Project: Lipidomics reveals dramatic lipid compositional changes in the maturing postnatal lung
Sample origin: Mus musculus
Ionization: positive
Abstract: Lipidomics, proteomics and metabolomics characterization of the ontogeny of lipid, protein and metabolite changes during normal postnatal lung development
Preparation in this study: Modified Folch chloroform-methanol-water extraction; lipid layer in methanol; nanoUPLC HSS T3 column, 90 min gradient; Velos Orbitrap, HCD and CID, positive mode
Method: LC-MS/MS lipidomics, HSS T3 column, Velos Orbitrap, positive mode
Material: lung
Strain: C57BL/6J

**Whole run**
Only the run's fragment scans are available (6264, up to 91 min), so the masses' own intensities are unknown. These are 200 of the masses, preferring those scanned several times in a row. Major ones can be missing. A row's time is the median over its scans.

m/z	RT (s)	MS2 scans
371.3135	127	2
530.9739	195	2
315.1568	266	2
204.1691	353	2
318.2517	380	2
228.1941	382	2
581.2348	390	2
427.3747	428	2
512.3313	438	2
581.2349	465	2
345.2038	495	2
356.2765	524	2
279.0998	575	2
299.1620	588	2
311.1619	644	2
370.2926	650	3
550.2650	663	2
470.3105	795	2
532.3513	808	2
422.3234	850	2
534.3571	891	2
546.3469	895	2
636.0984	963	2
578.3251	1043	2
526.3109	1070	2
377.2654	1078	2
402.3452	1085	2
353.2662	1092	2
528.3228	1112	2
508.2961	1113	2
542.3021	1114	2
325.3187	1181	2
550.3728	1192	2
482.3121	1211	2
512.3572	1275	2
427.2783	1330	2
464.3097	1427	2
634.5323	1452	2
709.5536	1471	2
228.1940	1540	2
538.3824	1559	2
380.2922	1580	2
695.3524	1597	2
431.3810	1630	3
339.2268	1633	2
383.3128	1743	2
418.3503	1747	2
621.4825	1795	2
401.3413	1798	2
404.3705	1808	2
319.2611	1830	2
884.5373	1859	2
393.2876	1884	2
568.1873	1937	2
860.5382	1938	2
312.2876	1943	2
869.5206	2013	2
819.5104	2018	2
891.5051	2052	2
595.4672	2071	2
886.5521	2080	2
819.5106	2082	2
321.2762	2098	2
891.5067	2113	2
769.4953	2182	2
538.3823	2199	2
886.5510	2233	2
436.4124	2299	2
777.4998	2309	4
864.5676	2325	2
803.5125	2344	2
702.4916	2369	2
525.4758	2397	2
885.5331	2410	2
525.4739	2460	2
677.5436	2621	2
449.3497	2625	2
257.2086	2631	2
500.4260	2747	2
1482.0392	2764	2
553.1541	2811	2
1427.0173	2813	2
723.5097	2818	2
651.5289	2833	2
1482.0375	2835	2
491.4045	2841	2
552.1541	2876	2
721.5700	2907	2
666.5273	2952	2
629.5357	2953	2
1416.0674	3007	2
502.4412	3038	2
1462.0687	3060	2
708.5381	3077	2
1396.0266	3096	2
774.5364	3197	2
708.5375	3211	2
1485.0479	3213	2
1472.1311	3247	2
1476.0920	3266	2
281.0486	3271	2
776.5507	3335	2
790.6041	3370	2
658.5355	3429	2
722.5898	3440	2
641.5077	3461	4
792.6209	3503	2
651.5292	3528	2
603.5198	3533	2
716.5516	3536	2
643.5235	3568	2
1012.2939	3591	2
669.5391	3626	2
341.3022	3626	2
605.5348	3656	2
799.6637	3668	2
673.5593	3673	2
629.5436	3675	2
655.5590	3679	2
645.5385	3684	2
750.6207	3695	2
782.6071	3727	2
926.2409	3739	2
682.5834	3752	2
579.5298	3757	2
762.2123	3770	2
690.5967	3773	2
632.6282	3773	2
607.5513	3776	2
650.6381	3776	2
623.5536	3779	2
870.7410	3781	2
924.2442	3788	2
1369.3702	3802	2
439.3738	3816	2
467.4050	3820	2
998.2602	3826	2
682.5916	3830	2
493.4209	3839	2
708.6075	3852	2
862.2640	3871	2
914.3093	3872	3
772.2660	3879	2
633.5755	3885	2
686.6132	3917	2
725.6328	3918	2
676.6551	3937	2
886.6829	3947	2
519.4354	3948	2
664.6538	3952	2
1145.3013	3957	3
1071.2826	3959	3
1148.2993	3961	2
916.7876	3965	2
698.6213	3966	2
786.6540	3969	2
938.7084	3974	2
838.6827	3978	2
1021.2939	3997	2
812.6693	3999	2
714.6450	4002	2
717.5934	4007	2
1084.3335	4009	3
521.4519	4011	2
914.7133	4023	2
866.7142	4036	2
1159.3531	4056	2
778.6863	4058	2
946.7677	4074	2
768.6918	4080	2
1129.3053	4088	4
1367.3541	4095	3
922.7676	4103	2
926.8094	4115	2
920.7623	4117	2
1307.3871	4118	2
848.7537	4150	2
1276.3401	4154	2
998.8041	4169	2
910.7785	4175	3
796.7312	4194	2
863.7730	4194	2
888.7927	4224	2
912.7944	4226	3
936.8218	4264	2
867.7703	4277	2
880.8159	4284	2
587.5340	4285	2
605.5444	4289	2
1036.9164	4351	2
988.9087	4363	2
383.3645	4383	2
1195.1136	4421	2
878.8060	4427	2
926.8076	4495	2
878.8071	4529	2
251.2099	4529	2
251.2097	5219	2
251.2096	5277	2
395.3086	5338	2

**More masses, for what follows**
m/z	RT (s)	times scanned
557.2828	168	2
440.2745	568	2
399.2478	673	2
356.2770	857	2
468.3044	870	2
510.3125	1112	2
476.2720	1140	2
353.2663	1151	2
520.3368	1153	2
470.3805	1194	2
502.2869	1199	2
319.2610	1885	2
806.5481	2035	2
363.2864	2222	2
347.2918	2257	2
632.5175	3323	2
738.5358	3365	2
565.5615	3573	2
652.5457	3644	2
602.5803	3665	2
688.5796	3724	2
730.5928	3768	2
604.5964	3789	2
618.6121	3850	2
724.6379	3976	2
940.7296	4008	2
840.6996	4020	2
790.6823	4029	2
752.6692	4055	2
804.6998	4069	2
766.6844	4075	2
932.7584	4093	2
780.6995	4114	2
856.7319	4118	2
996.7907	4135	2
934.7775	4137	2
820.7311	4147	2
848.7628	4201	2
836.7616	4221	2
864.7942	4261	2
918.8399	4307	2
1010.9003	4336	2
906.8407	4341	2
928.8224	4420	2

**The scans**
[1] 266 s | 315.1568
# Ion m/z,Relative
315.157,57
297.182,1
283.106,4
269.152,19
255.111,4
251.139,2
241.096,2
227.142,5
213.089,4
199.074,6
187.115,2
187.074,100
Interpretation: [M+H]+ of C19H22O4; best candidate, uncertain: CC(=O)c1ccc2c(c1)C(=O)CC1C(C)(C(=O)O)CCCC21C. (p = 0.55).
Ranked candidates for C19H22O4 [M+H]+: CC(=O)c1ccc2c(c1)C(=O)CC1C(C)(C(=O)O)CCCC21C 55% | something else 45%
Fragment ions: 187.074 C12H11O2+ | 199.074 C13H11O2+ | 213.089 C14H13O2+ | 227.142 C16H19O+ | 269.152 C18H21O2+ | 315.157 C19H23O4+ precursor

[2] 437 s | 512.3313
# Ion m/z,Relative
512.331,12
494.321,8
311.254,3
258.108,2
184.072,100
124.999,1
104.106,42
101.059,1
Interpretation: Tentatively the lipid LPC 16:0;O (C24H50NO8P, [M+H]+). (p = 0.99).
Fragment ions: 104.106 C5H14NO+ | 184.072 C5H15NO4P+ | 494.321 C24H49NO7P+ | 512.331 C24H51NO8P+ precursor

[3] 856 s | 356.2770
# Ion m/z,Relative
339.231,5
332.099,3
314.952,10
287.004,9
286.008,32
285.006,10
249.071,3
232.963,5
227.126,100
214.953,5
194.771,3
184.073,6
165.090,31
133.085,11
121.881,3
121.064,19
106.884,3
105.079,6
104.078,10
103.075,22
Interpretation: [M+NH4]+ of C20H34O4; best candidate, uncertain: CC(C)(C)CC(C)(C)c1ccc(OCCOCCOCCO)cc1. (p = 0.66).
Ranked candidates for C20H34O4 [M+NH4]+: CC(C)(C)CC(C)(C)c1ccc(OCCOCCOCCO)cc1 66% | CCCCCC(C)(C)c1ccc(OCCOCCOCCO)cc1 3% | something else 31%
Fragment ions: 103.075 C5H11O2+ | 121.064 C8H9O+ | 165.090 C10H13O2+ | 227.126 C12H19O4+

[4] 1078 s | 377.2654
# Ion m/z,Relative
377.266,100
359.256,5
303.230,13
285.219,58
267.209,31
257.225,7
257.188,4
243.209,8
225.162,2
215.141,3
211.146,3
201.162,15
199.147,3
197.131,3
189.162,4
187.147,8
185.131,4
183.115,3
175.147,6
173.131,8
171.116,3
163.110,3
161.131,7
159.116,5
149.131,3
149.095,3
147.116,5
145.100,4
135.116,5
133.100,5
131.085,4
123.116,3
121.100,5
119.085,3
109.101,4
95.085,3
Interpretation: Probably MG 20:5, C23H36O4, as [M+H]+. (p = 0.79).
Fragment ions: 95.085 C7H11+ | 109.101 C8H13+ | 119.085 C9H11+ | 121.100 C9H13+ | 123.116 C9H15+ | 131.085 C10H11+ | 133.100 C10H13+ | 135.116 C10H15+ | 145.100 C11H13+ | 147.116 C11H15+ | 149.095 C10H13O+ | 149.131 C11H17+ | 159.116 C12H15+ | 161.131 C12H17+ | 163.110 C11H15O+ | 171.116 C13H15+ | 173.131 C13H17+ | 175.147 C13H19+ | 183.115 C14H15+ | 185.131 C14H17+ | 187.147 C14H19+ | 189.162 C14H21+ | 197.131 C15H17+ | 199.147 C15H19+ | 201.162 C15H21+ | 215.141 C15H19O+ | 243.209 C18H27+ | 257.188 C18H25O+ | 257.225 C19H29+ | 267.209 C20H27+ | 285.219 C20H29O+ | 303.230 C20H31O2+ | 359.256 C23H35O3+ | 377.266 C23H37O4+ precursor

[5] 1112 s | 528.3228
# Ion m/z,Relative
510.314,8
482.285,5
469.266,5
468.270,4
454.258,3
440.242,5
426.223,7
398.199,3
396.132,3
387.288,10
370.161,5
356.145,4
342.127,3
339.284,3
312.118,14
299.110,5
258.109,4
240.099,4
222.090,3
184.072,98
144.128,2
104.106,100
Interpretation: Tentatively the lipid LPC 16:0;O2 (C24H50NO9P, [M+H]+). (p = 0.83).
Fragment ions: 104.106 C5H14NO+ | 184.072 C5H15NO4P+ | 240.099 C8H19NO5P+ | 258.109 C8H21NO6P+ | 312.118 C11H23NO7P+ | 370.161 C14H29NO8P+ | 426.223 C18H37NO8P+ | 468.270 C21H43NO8P+ | 482.285 C22H45NO8P+ | 510.314 C24H49NO8P+

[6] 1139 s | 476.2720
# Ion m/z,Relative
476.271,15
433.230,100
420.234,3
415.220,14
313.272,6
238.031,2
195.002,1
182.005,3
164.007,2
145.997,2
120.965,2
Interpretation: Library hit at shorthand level: LPE 16:0 | C21H44NO7P | [M+Na]+.
Fragment ions: 145.997 C2H6NNaO3P+ | 164.007 C2H8NNaO4P+ | 195.002 C3H9NaO6P+ | 313.272 C19H37O3+ | 415.220 C19H37NaO6P+ | 433.230 C19H39NaO7P+ | 476.271 C21H44NNaO7P+ precursor

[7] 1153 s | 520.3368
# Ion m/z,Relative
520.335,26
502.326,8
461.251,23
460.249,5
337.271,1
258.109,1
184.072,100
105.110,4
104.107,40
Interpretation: Level 3: LPC 18:2 | C26H50NO7P | [M+H]+.
Fragment ions: 104.107 C5H14NO+ | 184.072 C5H15NO4P+ | 502.326 C26H49NO6P+ | 520.335 C26H51NO7P+ precursor

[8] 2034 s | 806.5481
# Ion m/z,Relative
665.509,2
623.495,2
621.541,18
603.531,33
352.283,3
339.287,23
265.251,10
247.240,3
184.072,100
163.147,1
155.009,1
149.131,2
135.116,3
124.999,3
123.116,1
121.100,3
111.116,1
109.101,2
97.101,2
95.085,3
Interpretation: Tentatively the lipid PS 36:1;O (C42H80NO11P, [M+H]+). (p = 0.63).
Fragment ions: 184.072 C5H15NO4P+ | 265.251 C18H33O+ | 339.287 C21H39O3+ | 603.531 C39H71O4+ | 621.541 C39H73O5+

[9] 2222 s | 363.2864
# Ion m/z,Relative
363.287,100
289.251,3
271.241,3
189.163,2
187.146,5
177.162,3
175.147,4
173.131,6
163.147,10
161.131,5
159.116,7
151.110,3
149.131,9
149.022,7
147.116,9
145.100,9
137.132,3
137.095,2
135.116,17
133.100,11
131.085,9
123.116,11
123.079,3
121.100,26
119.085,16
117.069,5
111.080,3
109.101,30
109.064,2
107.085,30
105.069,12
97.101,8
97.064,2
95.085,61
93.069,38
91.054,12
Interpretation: Lipid MG 20:3 (C23H40O4, [M+H-H2O]+); chains and positions are not fixed. (p = 0.93).
Fragment ions: 91.054 C7H7+ | 93.069 C7H9+ | 95.085 C7H11+ | 97.101 C7H13+ | 105.069 C8H9+ | 107.085 C8H11+ | 109.101 C8H13+ | 111.080 C7H11O+ | 117.069 C9H9+ | 119.085 C9H11+ | 121.100 C9H13+ | 123.079 C8H11O+ | 123.116 C9H15+ | 131.085 C10H11+ | 133.100 C10H13+ | 135.116 C10H15+ | 137.132 C10H17+ | 145.100 C11H13+ | 147.116 C11H15+ | 149.131 C11H17+ | 151.110 C10H15O+ | 159.116 C12H15+ | 161.131 C12H17+ | 163.147 C12H19+ | 173.131 C13H17+ | 175.147 C13H19+ | 177.162 C13H21+ | 187.146 C14H19+ | 271.241 C20H31+ | 289.251 C20H33O+ | 363.287 C23H39O3+ precursor

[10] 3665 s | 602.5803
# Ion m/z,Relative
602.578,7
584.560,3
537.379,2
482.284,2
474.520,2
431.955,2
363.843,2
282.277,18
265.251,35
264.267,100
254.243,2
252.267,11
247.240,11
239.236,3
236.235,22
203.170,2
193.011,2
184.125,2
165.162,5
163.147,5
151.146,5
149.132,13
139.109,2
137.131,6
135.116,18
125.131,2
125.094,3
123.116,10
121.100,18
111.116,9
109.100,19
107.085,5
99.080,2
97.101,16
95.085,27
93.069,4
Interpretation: The fragments point to ceramide: Cer 18:1;O2/22:1, C40H77NO3, [M+H-H2O]+.
Fragment ions: 95.085 C7H11+ | 97.101 C7H13+ | 107.085 C8H11+ | 109.100 C8H13+ | 111.116 C8H15+ | 121.100 C9H13+ | 123.116 C9H15+ | 135.116 C10H15+ | 137.131 C10H17+ | 149.132 C11H17+ | 151.146 C11H19+ | 163.147 C12H19+ | 165.162 C12H21+ | 236.235 C16H30N+ | 247.240 C18H31+ | 252.267 C17H34N+ | 264.267 C18H34N+ | 265.251 C18H33O+ | 282.277 C18H36NO+ | 602.578 C40H76NO2+ precursor

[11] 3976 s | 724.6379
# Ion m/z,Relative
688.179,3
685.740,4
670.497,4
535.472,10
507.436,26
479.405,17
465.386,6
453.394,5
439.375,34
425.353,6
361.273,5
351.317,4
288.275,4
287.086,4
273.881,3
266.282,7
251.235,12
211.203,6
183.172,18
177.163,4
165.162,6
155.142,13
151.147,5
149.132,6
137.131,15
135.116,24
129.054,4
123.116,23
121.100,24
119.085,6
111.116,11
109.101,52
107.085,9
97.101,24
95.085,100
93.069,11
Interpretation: Level 3: TG 41:1 | C44H82O6 | [M+NH4]+. Sum composition; the individual chains are not resolved.
Fragment ions: 93.069 C7H9+ | 95.085 C7H11+ | 97.101 C7H13+ | 107.085 C8H11+ | 109.101 C8H13+ | 111.116 C8H15+ | 119.085 C9H11+ | 121.100 C9H13+ | 123.116 C9H15+ | 129.054 C6H9O3+ | 135.116 C10H15+ | 137.131 C10H17+ | 149.132 C11H17+ | 151.147 C11H19+ | 155.142 C10H19O+ | 165.162 C12H21+ | 183.172 C12H23O+ | 251.235 C17H31O+ | 266.282 C18H36N+ | 361.273 C23H37O3+ | 439.375 C27H51O4+ | 479.405 C30H55O4+ | 507.436 C32H59O4+

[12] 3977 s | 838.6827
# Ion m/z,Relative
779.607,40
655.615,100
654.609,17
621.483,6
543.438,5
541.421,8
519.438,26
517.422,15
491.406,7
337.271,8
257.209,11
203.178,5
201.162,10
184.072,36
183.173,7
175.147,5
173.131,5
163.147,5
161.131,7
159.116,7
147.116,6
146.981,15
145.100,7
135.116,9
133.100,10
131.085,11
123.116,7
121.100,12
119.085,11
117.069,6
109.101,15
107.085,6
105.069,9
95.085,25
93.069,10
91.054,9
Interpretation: triacylglycerol; TG 50:7; C53H88O6; [M+NH4]+.
Fragment ions: 91.054 C7H7+ | 93.069 C7H9+ | 95.085 C7H11+ | 105.069 C8H9+ | 107.085 C8H11+ | 109.101 C8H13+ | 117.069 C9H9+ | 119.085 C9H11+ | 121.100 C9H13+ | 123.116 C9H15+ | 131.085 C10H11+ | 133.100 C10H13+ | 135.116 C10H15+ | 145.100 C11H13+ | 147.116 C11H15+ | 159.116 C12H15+ | 161.131 C12H17+ | 163.147 C12H19+ | 173.131 C13H17+ | 175.147 C13H19+ | 183.173 C12H23O+ | 201.162 C15H21+ | 203.178 C15H23+ | 257.209 C15H29O3+ | 337.271 C21H37O3+ | 491.406 C31H55O4+ | 517.422 C33H57O4+ | 519.438 C33H59O4+ | 541.421 C35H57O4+ | 543.438 C35H59O4+ | 621.483 C41H65O4+ | 655.615 C48H79+

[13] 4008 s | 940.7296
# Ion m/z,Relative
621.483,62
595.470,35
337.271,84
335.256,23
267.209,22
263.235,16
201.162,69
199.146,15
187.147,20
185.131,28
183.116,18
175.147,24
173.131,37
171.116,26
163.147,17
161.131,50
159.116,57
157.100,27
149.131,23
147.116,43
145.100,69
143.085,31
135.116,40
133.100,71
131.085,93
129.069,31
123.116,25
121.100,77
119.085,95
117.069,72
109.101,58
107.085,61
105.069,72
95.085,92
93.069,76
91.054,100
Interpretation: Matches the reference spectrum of TG 58:12: C61H94O6, ion [M+NH4]+.
Fragment ions: 91.054 C7H7+ | 93.069 C7H9+ | 95.085 C7H11+ | 105.069 C8H9+ | 107.085 C8H11+ | 109.101 C8H13+ | 117.069 C9H9+ | 119.085 C9H11+ | 121.100 C9H13+ | 123.116 C9H15+ | 129.069 C10H9+ | 131.085 C10H11+ | 133.100 C10H13+ | 135.116 C10H15+ | 143.085 C11H11+ | 145.100 C11H13+ | 147.116 C11H15+ | 149.131 C11H17+ | 157.100 C12H13+ | 159.116 C12H15+ | 161.131 C12H17+ | 163.147 C12H19+ | 171.116 C13H15+ | 173.131 C13H17+ | 175.147 C13H19+ | 183.116 C14H15+ | 185.131 C14H17+ | 187.147 C14H19+ | 199.146 C15H19+ | 201.162 C15H21+ | 263.235 C18H31O+ | 267.209 C20H27+ | 335.256 C21H35O3+ | 337.271 C21H37O3+ | 595.470 C39H63O4+ | 621.483 C41H65O4+

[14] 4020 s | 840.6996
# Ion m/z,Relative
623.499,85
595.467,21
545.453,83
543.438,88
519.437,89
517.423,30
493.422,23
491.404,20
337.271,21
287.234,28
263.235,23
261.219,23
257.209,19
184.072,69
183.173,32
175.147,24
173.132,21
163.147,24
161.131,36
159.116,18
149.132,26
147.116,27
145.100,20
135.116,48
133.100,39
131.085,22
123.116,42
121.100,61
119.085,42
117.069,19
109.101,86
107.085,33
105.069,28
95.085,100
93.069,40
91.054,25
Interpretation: [M+NH4]+ of TG 50:6, C53H90O6 (rule-based lipid annotation).
Fragment ions: 91.054 C7H7+ | 93.069 C7H9+ | 95.085 C7H11+ | 105.069 C8H9+ | 107.085 C8H11+ | 109.101 C8H13+ | 117.069 C9H9+ | 119.085 C9H11+ | 121.100 C9H13+ | 123.116 C9H15+ | 131.085 C10H11+ | 133.100 C10H13+ | 135.116 C10H15+ | 145.100 C11H13+ | 147.116 C11H15+ | 149.132 C11H17+ | 159.116 C12H15+ | 161.131 C12H17+ | 163.147 C12H19+ | 173.132 C13H17+ | 175.147 C13H19+ | 183.173 C12H23O+ | 257.209 C15H29O3+ | 261.219 C18H29O+ | 263.235 C18H31O+ | 287.234 C20H31O+ | 337.271 C21H37O3+ | 493.422 C31H57O4+ | 517.423 C33H57O4+ | 519.437 C33H59O4+ | 543.438 C35H59O4+ | 545.453 C35H61O4+ | 595.467 C39H63O4+ | 623.499 C41H67O4+

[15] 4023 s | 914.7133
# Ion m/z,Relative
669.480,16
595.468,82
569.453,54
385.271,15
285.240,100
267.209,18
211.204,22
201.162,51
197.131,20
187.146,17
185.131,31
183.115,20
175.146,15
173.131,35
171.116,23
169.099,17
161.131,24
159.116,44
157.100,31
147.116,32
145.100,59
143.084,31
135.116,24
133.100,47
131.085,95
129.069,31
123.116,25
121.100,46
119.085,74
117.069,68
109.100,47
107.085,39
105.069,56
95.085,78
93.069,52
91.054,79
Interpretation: [M+NH4]+ of TG 56:11, C59H92O6 (rule-based lipid annotation).
Fragment ions: 91.054 C7H7+ | 93.069 C7H9+ | 95.085 C7H11+ | 105.069 C8H9+ | 107.085 C8H11+ | 109.100 C8H13+ | 117.069 C9H9+ | 119.085 C9H11+ | 121.100 C9H13+ | 123.116 C9H15+ | 129.069 C10H9+ | 131.085 C10H11+ | 133.100 C10H13+ | 135.116 C10H15+ | 143.084 C11H11+ | 145.100 C11H13+ | 147.116 C11H15+ | 157.100 C12H13+ | 159.116 C12H15+ | 161.131 C12H17+ | 169.099 C13H13+ | 171.116 C13H15+ | 173.131 C13H17+ | 175.146 C13H19+ | 183.115 C14H15+ | 185.131 C14H17+ | 187.146 C14H19+ | 197.131 C15H17+ | 201.162 C15H21+ | 211.204 C14H27O+ | 267.209 C20H27+ | 285.240 C17H33O3+ | 385.271 C25H37O3+ | 569.453 C37H61O4+ | 595.468 C39H63O4+

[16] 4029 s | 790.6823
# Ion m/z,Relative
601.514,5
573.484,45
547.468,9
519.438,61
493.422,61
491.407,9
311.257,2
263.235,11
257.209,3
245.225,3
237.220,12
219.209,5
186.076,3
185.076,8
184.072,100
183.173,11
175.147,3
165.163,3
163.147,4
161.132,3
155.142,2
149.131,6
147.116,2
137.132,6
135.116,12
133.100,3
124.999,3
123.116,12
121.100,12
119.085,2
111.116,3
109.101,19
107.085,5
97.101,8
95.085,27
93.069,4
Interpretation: Level 3: TG 46:3 | C49H88O6 | [M+NH4]+.
Fragment ions: 95.085 C7H11+ | 97.101 C7H13+ | 107.085 C8H11+ | 109.101 C8H13+ | 121.100 C9H13+ | 123.116 C9H15+ | 135.116 C10H15+ | 137.132 C10H17+ | 149.131 C11H17+ | 183.173 C12H23O+ | 219.209 C16H27+ | 237.220 C16H29O+ | 263.235 C18H31O+ | 491.407 C31H55O4+ | 493.422 C31H57O4+ | 519.438 C33H59O4+ | 547.468 C35H63O4+ | 573.484 C37H65O4+ | 601.514 C39H69O4+

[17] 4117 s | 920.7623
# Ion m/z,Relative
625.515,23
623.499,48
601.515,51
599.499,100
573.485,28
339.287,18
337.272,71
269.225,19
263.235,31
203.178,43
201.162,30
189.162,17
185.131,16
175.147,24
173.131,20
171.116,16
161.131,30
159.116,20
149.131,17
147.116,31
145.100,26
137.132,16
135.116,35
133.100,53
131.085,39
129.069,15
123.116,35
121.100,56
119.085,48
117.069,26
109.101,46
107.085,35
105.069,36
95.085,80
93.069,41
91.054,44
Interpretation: Lipid: TG 56:8 (C59H98O6, [M+NH4]+). Sum composition; the individual chains are not resolved.
Fragment ions: 91.054 C7H7+ | 93.069 C7H9+ | 95.085 C7H11+ | 105.069 C8H9+ | 107.085 C8H11+ | 109.101 C8H13+ | 117.069 C9H9+ | 119.085 C9H11+ | 121.100 C9H13+ | 123.116 C9H15+ | 129.069 C10H9+ | 131.085 C10H11+ | 133.100 C10H13+ | 135.116 C10H15+ | 137.132 C10H17+ | 145.100 C11H13+ | 147.116 C11H15+ | 149.131 C11H17+ | 159.116 C12H15+ | 161.131 C12H17+ | 171.116 C13H15+ | 173.131 C13H17+ | 175.147 C13H19+ | 185.131 C14H17+ | 189.162 C14H21+ | 201.162 C15H21+ | 203.178 C15H23+ | 263.235 C18H31O+ | 269.225 C20H29+ | 337.272 C21H37O3+ | 339.287 C21H39O3+ | 573.485 C37H65O4+ | 599.499 C39H67O4+ | 601.515 C39H69O4+ | 623.499 C41H67O4+ | 625.515 C41H69O4+

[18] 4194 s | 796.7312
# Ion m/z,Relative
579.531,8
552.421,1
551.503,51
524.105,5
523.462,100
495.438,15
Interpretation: Lipid: TG 46:0 (C49H94O6, [M+NH4]+). Sum composition; the individual chains are not resolved.
Fragment ions: 495.438 C31H59O4+ | 579.531 C37H71O4+

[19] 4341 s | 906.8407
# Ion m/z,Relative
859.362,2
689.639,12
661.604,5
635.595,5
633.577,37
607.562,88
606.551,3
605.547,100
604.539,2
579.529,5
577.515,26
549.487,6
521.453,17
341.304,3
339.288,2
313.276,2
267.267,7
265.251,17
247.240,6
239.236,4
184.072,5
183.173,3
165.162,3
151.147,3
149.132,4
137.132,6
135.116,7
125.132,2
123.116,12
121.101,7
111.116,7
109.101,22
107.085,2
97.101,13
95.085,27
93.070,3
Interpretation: [M+NH4]+ of TG 54:1, C57H108O6 (rule-based lipid annotation).
Fragment ions: 95.085 C7H11+ | 97.101 C7H13+ | 109.101 C8H13+ | 111.116 C8H15+ | 121.101 C9H13+ | 123.116 C9H15+ | 135.116 C10H15+ | 137.132 C10H17+ | 247.240 C18H31+ | 265.251 C18H33O+ | 267.267 C18H35O+ | 521.453 C33H61O4+ | 577.515 C37H69O4+ | 579.529 C37H71O4+ | 605.547 C39H73O4+ | 607.562 C39H75O4+ | 633.577 C41H77O4+ | 635.595 C41H79O4+ | 689.639 C45H85O4+

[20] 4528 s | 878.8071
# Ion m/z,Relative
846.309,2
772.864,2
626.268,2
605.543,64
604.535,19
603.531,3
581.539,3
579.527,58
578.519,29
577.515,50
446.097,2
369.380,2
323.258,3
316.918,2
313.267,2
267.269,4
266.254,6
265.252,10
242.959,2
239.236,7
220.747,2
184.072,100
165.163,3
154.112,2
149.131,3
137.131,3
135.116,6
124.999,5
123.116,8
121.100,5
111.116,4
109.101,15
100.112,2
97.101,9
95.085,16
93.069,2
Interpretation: triacylglycerol; TG 52:1; C55H104O6; [M+NH4]+.
Fragment ions: 95.085 C7H11+ | 97.101 C7H13+ | 109.101 C8H13+ | 111.116 C8H15+ | 121.100 C9H13+ | 123.116 C9H15+ | 135.116 C10H15+ | 239.236 C16H31O+ | 265.252 C18H33O+ | 577.515 C37H69O4+

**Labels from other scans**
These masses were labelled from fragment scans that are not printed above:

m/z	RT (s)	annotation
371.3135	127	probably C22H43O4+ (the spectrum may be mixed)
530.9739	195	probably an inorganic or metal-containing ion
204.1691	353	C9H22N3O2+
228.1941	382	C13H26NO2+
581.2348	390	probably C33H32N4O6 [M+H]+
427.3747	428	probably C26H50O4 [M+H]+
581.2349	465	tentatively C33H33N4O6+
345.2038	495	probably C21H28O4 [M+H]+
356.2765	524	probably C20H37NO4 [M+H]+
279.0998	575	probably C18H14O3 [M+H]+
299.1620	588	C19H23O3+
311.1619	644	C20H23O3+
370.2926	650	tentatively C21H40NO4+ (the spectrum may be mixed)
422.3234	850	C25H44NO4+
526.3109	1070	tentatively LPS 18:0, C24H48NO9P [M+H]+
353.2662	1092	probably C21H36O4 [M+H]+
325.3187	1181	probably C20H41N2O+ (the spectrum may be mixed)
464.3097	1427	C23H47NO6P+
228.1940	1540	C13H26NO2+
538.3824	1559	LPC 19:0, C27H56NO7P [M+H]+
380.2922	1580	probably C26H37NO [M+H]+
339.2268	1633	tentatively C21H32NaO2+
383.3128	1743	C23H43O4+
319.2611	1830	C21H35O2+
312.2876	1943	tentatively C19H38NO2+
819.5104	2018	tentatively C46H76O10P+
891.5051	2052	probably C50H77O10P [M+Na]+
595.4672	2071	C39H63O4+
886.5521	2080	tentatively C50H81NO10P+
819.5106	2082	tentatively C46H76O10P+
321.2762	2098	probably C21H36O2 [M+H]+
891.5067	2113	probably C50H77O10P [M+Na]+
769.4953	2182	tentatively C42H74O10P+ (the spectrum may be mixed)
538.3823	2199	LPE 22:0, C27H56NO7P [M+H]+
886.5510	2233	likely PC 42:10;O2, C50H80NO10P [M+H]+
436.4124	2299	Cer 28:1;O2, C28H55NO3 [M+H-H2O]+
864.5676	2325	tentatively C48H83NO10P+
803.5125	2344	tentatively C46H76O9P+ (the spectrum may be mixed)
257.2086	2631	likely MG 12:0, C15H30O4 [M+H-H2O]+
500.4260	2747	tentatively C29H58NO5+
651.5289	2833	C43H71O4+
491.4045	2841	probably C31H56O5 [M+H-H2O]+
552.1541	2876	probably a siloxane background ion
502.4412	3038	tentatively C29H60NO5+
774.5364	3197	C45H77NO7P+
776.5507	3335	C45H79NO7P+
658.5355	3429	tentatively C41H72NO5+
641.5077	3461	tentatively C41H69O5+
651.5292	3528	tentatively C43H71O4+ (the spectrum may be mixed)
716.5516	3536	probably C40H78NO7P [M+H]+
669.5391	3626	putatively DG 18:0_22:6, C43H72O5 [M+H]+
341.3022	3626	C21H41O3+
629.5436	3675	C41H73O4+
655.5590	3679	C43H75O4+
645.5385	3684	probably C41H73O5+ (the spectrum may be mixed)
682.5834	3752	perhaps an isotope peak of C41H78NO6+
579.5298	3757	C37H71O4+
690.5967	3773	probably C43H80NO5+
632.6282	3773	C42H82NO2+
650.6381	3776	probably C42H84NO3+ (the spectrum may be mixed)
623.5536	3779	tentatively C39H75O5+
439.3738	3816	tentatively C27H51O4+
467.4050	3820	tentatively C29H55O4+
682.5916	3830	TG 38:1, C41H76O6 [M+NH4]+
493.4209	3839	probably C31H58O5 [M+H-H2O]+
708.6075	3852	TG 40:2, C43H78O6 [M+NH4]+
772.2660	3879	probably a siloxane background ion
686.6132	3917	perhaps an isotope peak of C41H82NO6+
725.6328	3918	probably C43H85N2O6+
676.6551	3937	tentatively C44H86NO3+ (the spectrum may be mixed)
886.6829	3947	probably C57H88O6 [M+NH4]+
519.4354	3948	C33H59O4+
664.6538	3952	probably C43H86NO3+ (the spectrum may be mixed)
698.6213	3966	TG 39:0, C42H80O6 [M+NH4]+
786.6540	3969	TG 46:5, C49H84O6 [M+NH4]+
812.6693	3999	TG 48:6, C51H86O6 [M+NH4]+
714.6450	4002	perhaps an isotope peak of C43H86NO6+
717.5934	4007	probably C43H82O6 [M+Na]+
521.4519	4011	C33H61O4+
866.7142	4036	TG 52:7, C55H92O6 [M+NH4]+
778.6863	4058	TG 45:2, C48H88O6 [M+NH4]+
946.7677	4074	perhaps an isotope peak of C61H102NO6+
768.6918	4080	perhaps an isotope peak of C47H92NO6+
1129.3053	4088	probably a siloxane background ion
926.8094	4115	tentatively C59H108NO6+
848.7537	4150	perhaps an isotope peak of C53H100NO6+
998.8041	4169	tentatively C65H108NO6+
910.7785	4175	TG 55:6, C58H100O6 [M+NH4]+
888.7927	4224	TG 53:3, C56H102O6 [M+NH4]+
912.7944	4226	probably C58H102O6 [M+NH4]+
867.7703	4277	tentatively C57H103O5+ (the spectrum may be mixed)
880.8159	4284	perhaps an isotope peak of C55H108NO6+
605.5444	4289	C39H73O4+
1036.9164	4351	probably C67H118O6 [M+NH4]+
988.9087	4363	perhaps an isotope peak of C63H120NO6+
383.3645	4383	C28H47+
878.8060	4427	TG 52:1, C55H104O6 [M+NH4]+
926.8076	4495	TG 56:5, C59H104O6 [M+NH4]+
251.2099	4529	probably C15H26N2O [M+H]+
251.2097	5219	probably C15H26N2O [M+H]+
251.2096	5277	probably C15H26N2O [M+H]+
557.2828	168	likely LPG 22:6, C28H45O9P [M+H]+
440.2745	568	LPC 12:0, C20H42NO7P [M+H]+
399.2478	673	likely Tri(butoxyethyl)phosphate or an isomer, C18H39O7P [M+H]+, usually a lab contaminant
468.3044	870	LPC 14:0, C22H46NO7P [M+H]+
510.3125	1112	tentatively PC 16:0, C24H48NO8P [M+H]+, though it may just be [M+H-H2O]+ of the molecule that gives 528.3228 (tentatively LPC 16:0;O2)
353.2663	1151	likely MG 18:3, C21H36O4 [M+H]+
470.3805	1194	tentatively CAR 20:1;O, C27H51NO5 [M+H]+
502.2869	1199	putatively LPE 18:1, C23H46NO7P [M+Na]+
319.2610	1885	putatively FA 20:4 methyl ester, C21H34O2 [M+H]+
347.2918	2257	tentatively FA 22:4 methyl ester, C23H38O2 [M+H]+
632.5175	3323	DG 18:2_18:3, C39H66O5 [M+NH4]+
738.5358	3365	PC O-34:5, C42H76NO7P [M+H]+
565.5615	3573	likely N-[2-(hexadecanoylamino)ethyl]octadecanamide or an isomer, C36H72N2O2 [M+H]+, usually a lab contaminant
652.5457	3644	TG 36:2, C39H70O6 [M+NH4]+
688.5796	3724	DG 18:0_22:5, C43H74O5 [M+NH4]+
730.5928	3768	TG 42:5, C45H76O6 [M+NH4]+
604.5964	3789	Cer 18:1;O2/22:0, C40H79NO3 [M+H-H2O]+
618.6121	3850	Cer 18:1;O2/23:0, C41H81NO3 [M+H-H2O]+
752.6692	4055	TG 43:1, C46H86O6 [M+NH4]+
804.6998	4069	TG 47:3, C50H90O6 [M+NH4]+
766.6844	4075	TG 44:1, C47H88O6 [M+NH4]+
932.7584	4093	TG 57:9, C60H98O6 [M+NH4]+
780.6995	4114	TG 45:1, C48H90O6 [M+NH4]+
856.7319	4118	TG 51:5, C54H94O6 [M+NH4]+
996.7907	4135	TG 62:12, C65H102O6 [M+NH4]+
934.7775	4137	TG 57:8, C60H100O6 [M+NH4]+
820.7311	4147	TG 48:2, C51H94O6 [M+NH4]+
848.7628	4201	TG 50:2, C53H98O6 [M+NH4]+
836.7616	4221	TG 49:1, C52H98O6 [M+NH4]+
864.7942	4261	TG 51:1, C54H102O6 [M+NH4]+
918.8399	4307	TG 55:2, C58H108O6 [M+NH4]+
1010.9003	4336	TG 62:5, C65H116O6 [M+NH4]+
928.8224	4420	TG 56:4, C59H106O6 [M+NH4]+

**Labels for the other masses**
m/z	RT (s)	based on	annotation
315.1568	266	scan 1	tentatively CC(=O)c1ccc2c(c1)C(=O)CC1C(C)(C(=O)O)CCCC21C, C19H22O4 [M+H]+
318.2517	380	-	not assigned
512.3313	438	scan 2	tentatively LPC 16:0;O, C24H50NO8P [M+H]+
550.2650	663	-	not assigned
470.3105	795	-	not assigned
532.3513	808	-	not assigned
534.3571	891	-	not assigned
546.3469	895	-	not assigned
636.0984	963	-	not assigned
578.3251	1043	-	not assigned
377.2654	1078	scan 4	likely MG 20:5, C23H36O4 [M+H]+
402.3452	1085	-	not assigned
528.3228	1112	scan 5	tentatively LPC 16:0;O2, C24H50NO9P [M+H]+
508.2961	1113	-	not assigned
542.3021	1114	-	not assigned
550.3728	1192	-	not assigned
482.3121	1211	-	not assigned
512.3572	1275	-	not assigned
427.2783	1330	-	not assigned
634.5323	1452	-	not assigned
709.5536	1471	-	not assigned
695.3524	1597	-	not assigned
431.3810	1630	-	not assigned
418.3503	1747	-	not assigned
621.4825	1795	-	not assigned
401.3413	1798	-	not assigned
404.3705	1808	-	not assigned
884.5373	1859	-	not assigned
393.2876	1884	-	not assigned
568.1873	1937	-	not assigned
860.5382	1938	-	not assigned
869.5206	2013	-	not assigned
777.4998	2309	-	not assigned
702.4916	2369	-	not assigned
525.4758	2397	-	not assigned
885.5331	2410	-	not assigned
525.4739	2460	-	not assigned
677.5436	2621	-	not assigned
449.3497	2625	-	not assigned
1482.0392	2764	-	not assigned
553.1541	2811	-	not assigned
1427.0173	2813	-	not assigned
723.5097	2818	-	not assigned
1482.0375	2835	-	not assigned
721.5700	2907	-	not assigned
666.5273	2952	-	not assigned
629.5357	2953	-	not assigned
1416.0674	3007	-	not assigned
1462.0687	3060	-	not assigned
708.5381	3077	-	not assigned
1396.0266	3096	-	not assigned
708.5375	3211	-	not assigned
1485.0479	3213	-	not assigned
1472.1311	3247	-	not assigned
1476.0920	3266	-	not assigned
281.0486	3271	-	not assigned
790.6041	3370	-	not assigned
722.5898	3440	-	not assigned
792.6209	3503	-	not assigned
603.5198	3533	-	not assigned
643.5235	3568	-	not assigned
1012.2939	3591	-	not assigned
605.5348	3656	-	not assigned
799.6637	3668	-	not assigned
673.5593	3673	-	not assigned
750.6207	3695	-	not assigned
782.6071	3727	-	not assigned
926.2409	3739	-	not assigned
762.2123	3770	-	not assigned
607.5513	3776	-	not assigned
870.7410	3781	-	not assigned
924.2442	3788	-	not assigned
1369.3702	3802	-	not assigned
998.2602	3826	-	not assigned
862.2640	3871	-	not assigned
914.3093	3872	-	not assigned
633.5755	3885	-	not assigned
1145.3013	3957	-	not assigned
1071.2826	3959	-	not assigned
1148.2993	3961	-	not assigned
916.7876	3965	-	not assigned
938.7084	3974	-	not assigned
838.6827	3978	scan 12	TG 50:7, C53H88O6 [M+NH4]+
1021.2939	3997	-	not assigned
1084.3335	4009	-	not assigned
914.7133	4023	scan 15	TG 56:11, C59H92O6 [M+NH4]+
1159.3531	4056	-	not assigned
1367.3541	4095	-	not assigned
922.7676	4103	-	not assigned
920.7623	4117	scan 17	TG 56:8, C59H98O6 [M+NH4]+
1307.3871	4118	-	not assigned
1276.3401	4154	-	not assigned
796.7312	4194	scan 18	TG 46:0, C49H94O6 [M+NH4]+
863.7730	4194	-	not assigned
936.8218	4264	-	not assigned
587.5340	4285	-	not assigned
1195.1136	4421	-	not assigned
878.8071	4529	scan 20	TG 52:1, C55H104O6 [M+NH4]+
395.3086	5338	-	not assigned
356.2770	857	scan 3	tentatively CC(C)(C)CC(C)(C)c1ccc(OCCOCCOCCO)cc1, C20H34O4 [M+NH4]+, usually a lab contaminant
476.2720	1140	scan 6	putatively LPE 16:0, C21H44NO7P [M+Na]+
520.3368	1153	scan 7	LPC 18:2, C26H50NO7P [M+H]+
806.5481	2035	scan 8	tentatively PS 36:1;O, C42H80NO11P [M+H]+
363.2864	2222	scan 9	MG 20:3, C23H40O4 [M+H-H2O]+
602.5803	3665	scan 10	Cer 18:1;O2/22:1, C40H77NO3 [M+H-H2O]+
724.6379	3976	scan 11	TG 41:1, C44H82O6 [M+NH4]+
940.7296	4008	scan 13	putatively TG 58:12, C61H94O6 [M+NH4]+
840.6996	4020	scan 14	TG 50:6, C53H90O6 [M+NH4]+
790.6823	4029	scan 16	TG 46:3, C49H88O6 [M+NH4]+
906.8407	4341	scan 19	TG 54:1, C57H108O6 [M+NH4]+

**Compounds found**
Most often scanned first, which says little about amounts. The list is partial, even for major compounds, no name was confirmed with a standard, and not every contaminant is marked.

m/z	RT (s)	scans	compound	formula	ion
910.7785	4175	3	TG 55:6	C58H100O6	[M+NH4]+
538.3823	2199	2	LPE 22:0	C27H56NO7P	[M+H]+
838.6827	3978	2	TG 50:7	C53H88O6	[M+NH4]+
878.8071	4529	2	TG 52:1	C55H104O6	[M+NH4]+
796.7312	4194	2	TG 46:0	C49H94O6	[M+NH4]+
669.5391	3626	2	putatively DG 18:0_22:6	C43H72O5	[M+H]+
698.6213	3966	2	TG 39:0	C42H80O6	[M+NH4]+
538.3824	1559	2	LPC 19:0	C27H56NO7P	[M+H]+
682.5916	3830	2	TG 38:1	C41H76O6	[M+NH4]+
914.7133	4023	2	TG 56:11	C59H92O6	[M+NH4]+
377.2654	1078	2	likely MG 20:5	C23H36O4	[M+H]+
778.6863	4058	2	TG 45:2	C48H88O6	[M+NH4]+
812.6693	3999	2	TG 48:6	C51H86O6	[M+NH4]+
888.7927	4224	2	TG 53:3	C56H102O6	[M+NH4]+
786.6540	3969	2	TG 46:5	C49H84O6	[M+NH4]+
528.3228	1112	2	tentatively LPC 16:0;O2	C24H50NO9P	[M+H]+
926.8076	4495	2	TG 56:5	C59H104O6	[M+NH4]+
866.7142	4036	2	TG 52:7	C55H92O6	[M+NH4]+
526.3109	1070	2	tentatively LPS 18:0	C24H48NO9P	[M+H]+
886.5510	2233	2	likely PC 42:10;O2	C50H80NO10P	[M+H]+
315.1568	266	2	tentatively CC(=O)c1ccc2c(c1)C(=O)CC1C(C)(C(=O)O)CCCC21C	C19H22O4	[M+H]+
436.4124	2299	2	Cer 28:1;O2	C28H55NO3	[M+H-H2O]+
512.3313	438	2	tentatively LPC 16:0;O	C24H50NO8P	[M+H]+
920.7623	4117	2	TG 56:8	C59H98O6	[M+NH4]+
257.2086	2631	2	likely MG 12:0	C15H30O4	[M+H-H2O]+
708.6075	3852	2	TG 40:2	C43H78O6	[M+NH4]+
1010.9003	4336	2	TG 62:5	C65H116O6	[M+NH4]+
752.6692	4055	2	TG 43:1	C46H86O6	[M+NH4]+
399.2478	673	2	likely Tri(butoxyethyl)phosphate or an isomer, usually a lab contaminant	C18H39O7P	[M+H]+
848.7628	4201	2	TG 50:2	C53H98O6	[M+NH4]+
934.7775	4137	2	TG 57:8	C60H100O6	[M+NH4]+
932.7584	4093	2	TG 57:9	C60H98O6	[M+NH4]+
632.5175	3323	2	DG 18:2_18:3	C39H66O5	[M+NH4]+
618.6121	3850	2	Cer 18:1;O2/23:0	C41H81NO3	[M+H-H2O]+
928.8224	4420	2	TG 56:4	C59H106O6	[M+NH4]+
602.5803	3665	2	Cer 18:1;O2/22:1	C40H77NO3	[M+H-H2O]+
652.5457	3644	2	TG 36:2	C39H70O6	[M+NH4]+
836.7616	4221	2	TG 49:1	C52H98O6	[M+NH4]+
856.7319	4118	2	TG 51:5	C54H94O6	[M+NH4]+
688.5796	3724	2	DG 18:0_22:5	C43H74O5	[M+NH4]+
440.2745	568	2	LPC 12:0	C20H42NO7P	[M+H]+
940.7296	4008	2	putatively TG 58:12	C61H94O6	[M+NH4]+
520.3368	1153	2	LPC 18:2	C26H50NO7P	[M+H]+
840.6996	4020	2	TG 50:6	C53H90O6	[M+NH4]+
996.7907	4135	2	TG 62:12	C65H102O6	[M+NH4]+
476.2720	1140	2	putatively LPE 16:0	C21H44NO7P	[M+Na]+
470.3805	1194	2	tentatively CAR 20:1;O	C27H51NO5	[M+H]+
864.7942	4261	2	TG 51:1	C54H102O6	[M+NH4]+
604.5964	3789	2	Cer 18:1;O2/22:0	C40H79NO3	[M+H-H2O]+
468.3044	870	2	LPC 14:0	C22H46NO7P	[M+H]+
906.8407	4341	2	TG 54:1	C57H108O6	[M+NH4]+
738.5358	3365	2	PC O-34:5	C42H76NO7P	[M+H]+
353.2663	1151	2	likely MG 18:3	C21H36O4	[M+H]+
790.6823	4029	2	TG 46:3	C49H88O6	[M+NH4]+
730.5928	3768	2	TG 42:5	C45H76O6	[M+NH4]+
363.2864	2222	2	MG 20:3	C23H40O4	[M+H-H2O]+
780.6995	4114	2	TG 45:1	C48H90O6	[M+NH4]+
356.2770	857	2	tentatively CC(C)(C)CC(C)(C)c1ccc(OCCOCCOCCO)cc1, usually a lab contaminant	C20H34O4	[M+NH4]+
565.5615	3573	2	likely N-[2-(hexadecanoylamino)ethyl]octadecanamide or an isomer, usually a lab contaminant	C36H72N2O2	[M+H]+
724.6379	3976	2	TG 41:1	C44H82O6	[M+NH4]+
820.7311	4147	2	TG 48:2	C51H94O6	[M+NH4]+
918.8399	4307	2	TG 55:2	C58H108O6	[M+NH4]+
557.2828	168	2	likely LPG 22:6	C28H45O9P	[M+H]+
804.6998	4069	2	TG 47:3	C50H90O6	[M+NH4]+
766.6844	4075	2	TG 44:1	C47H88O6	[M+NH4]+
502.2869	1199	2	putatively LPE 18:1	C23H46NO7P	[M+Na]+
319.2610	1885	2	putatively FA 20:4 methyl ester	C21H34O2	[M+H]+
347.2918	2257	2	tentatively FA 22:4 methyl ester	C23H38O2	[M+H]+
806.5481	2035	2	tentatively PS 36:1;O	C42H80NO11P	[M+H]+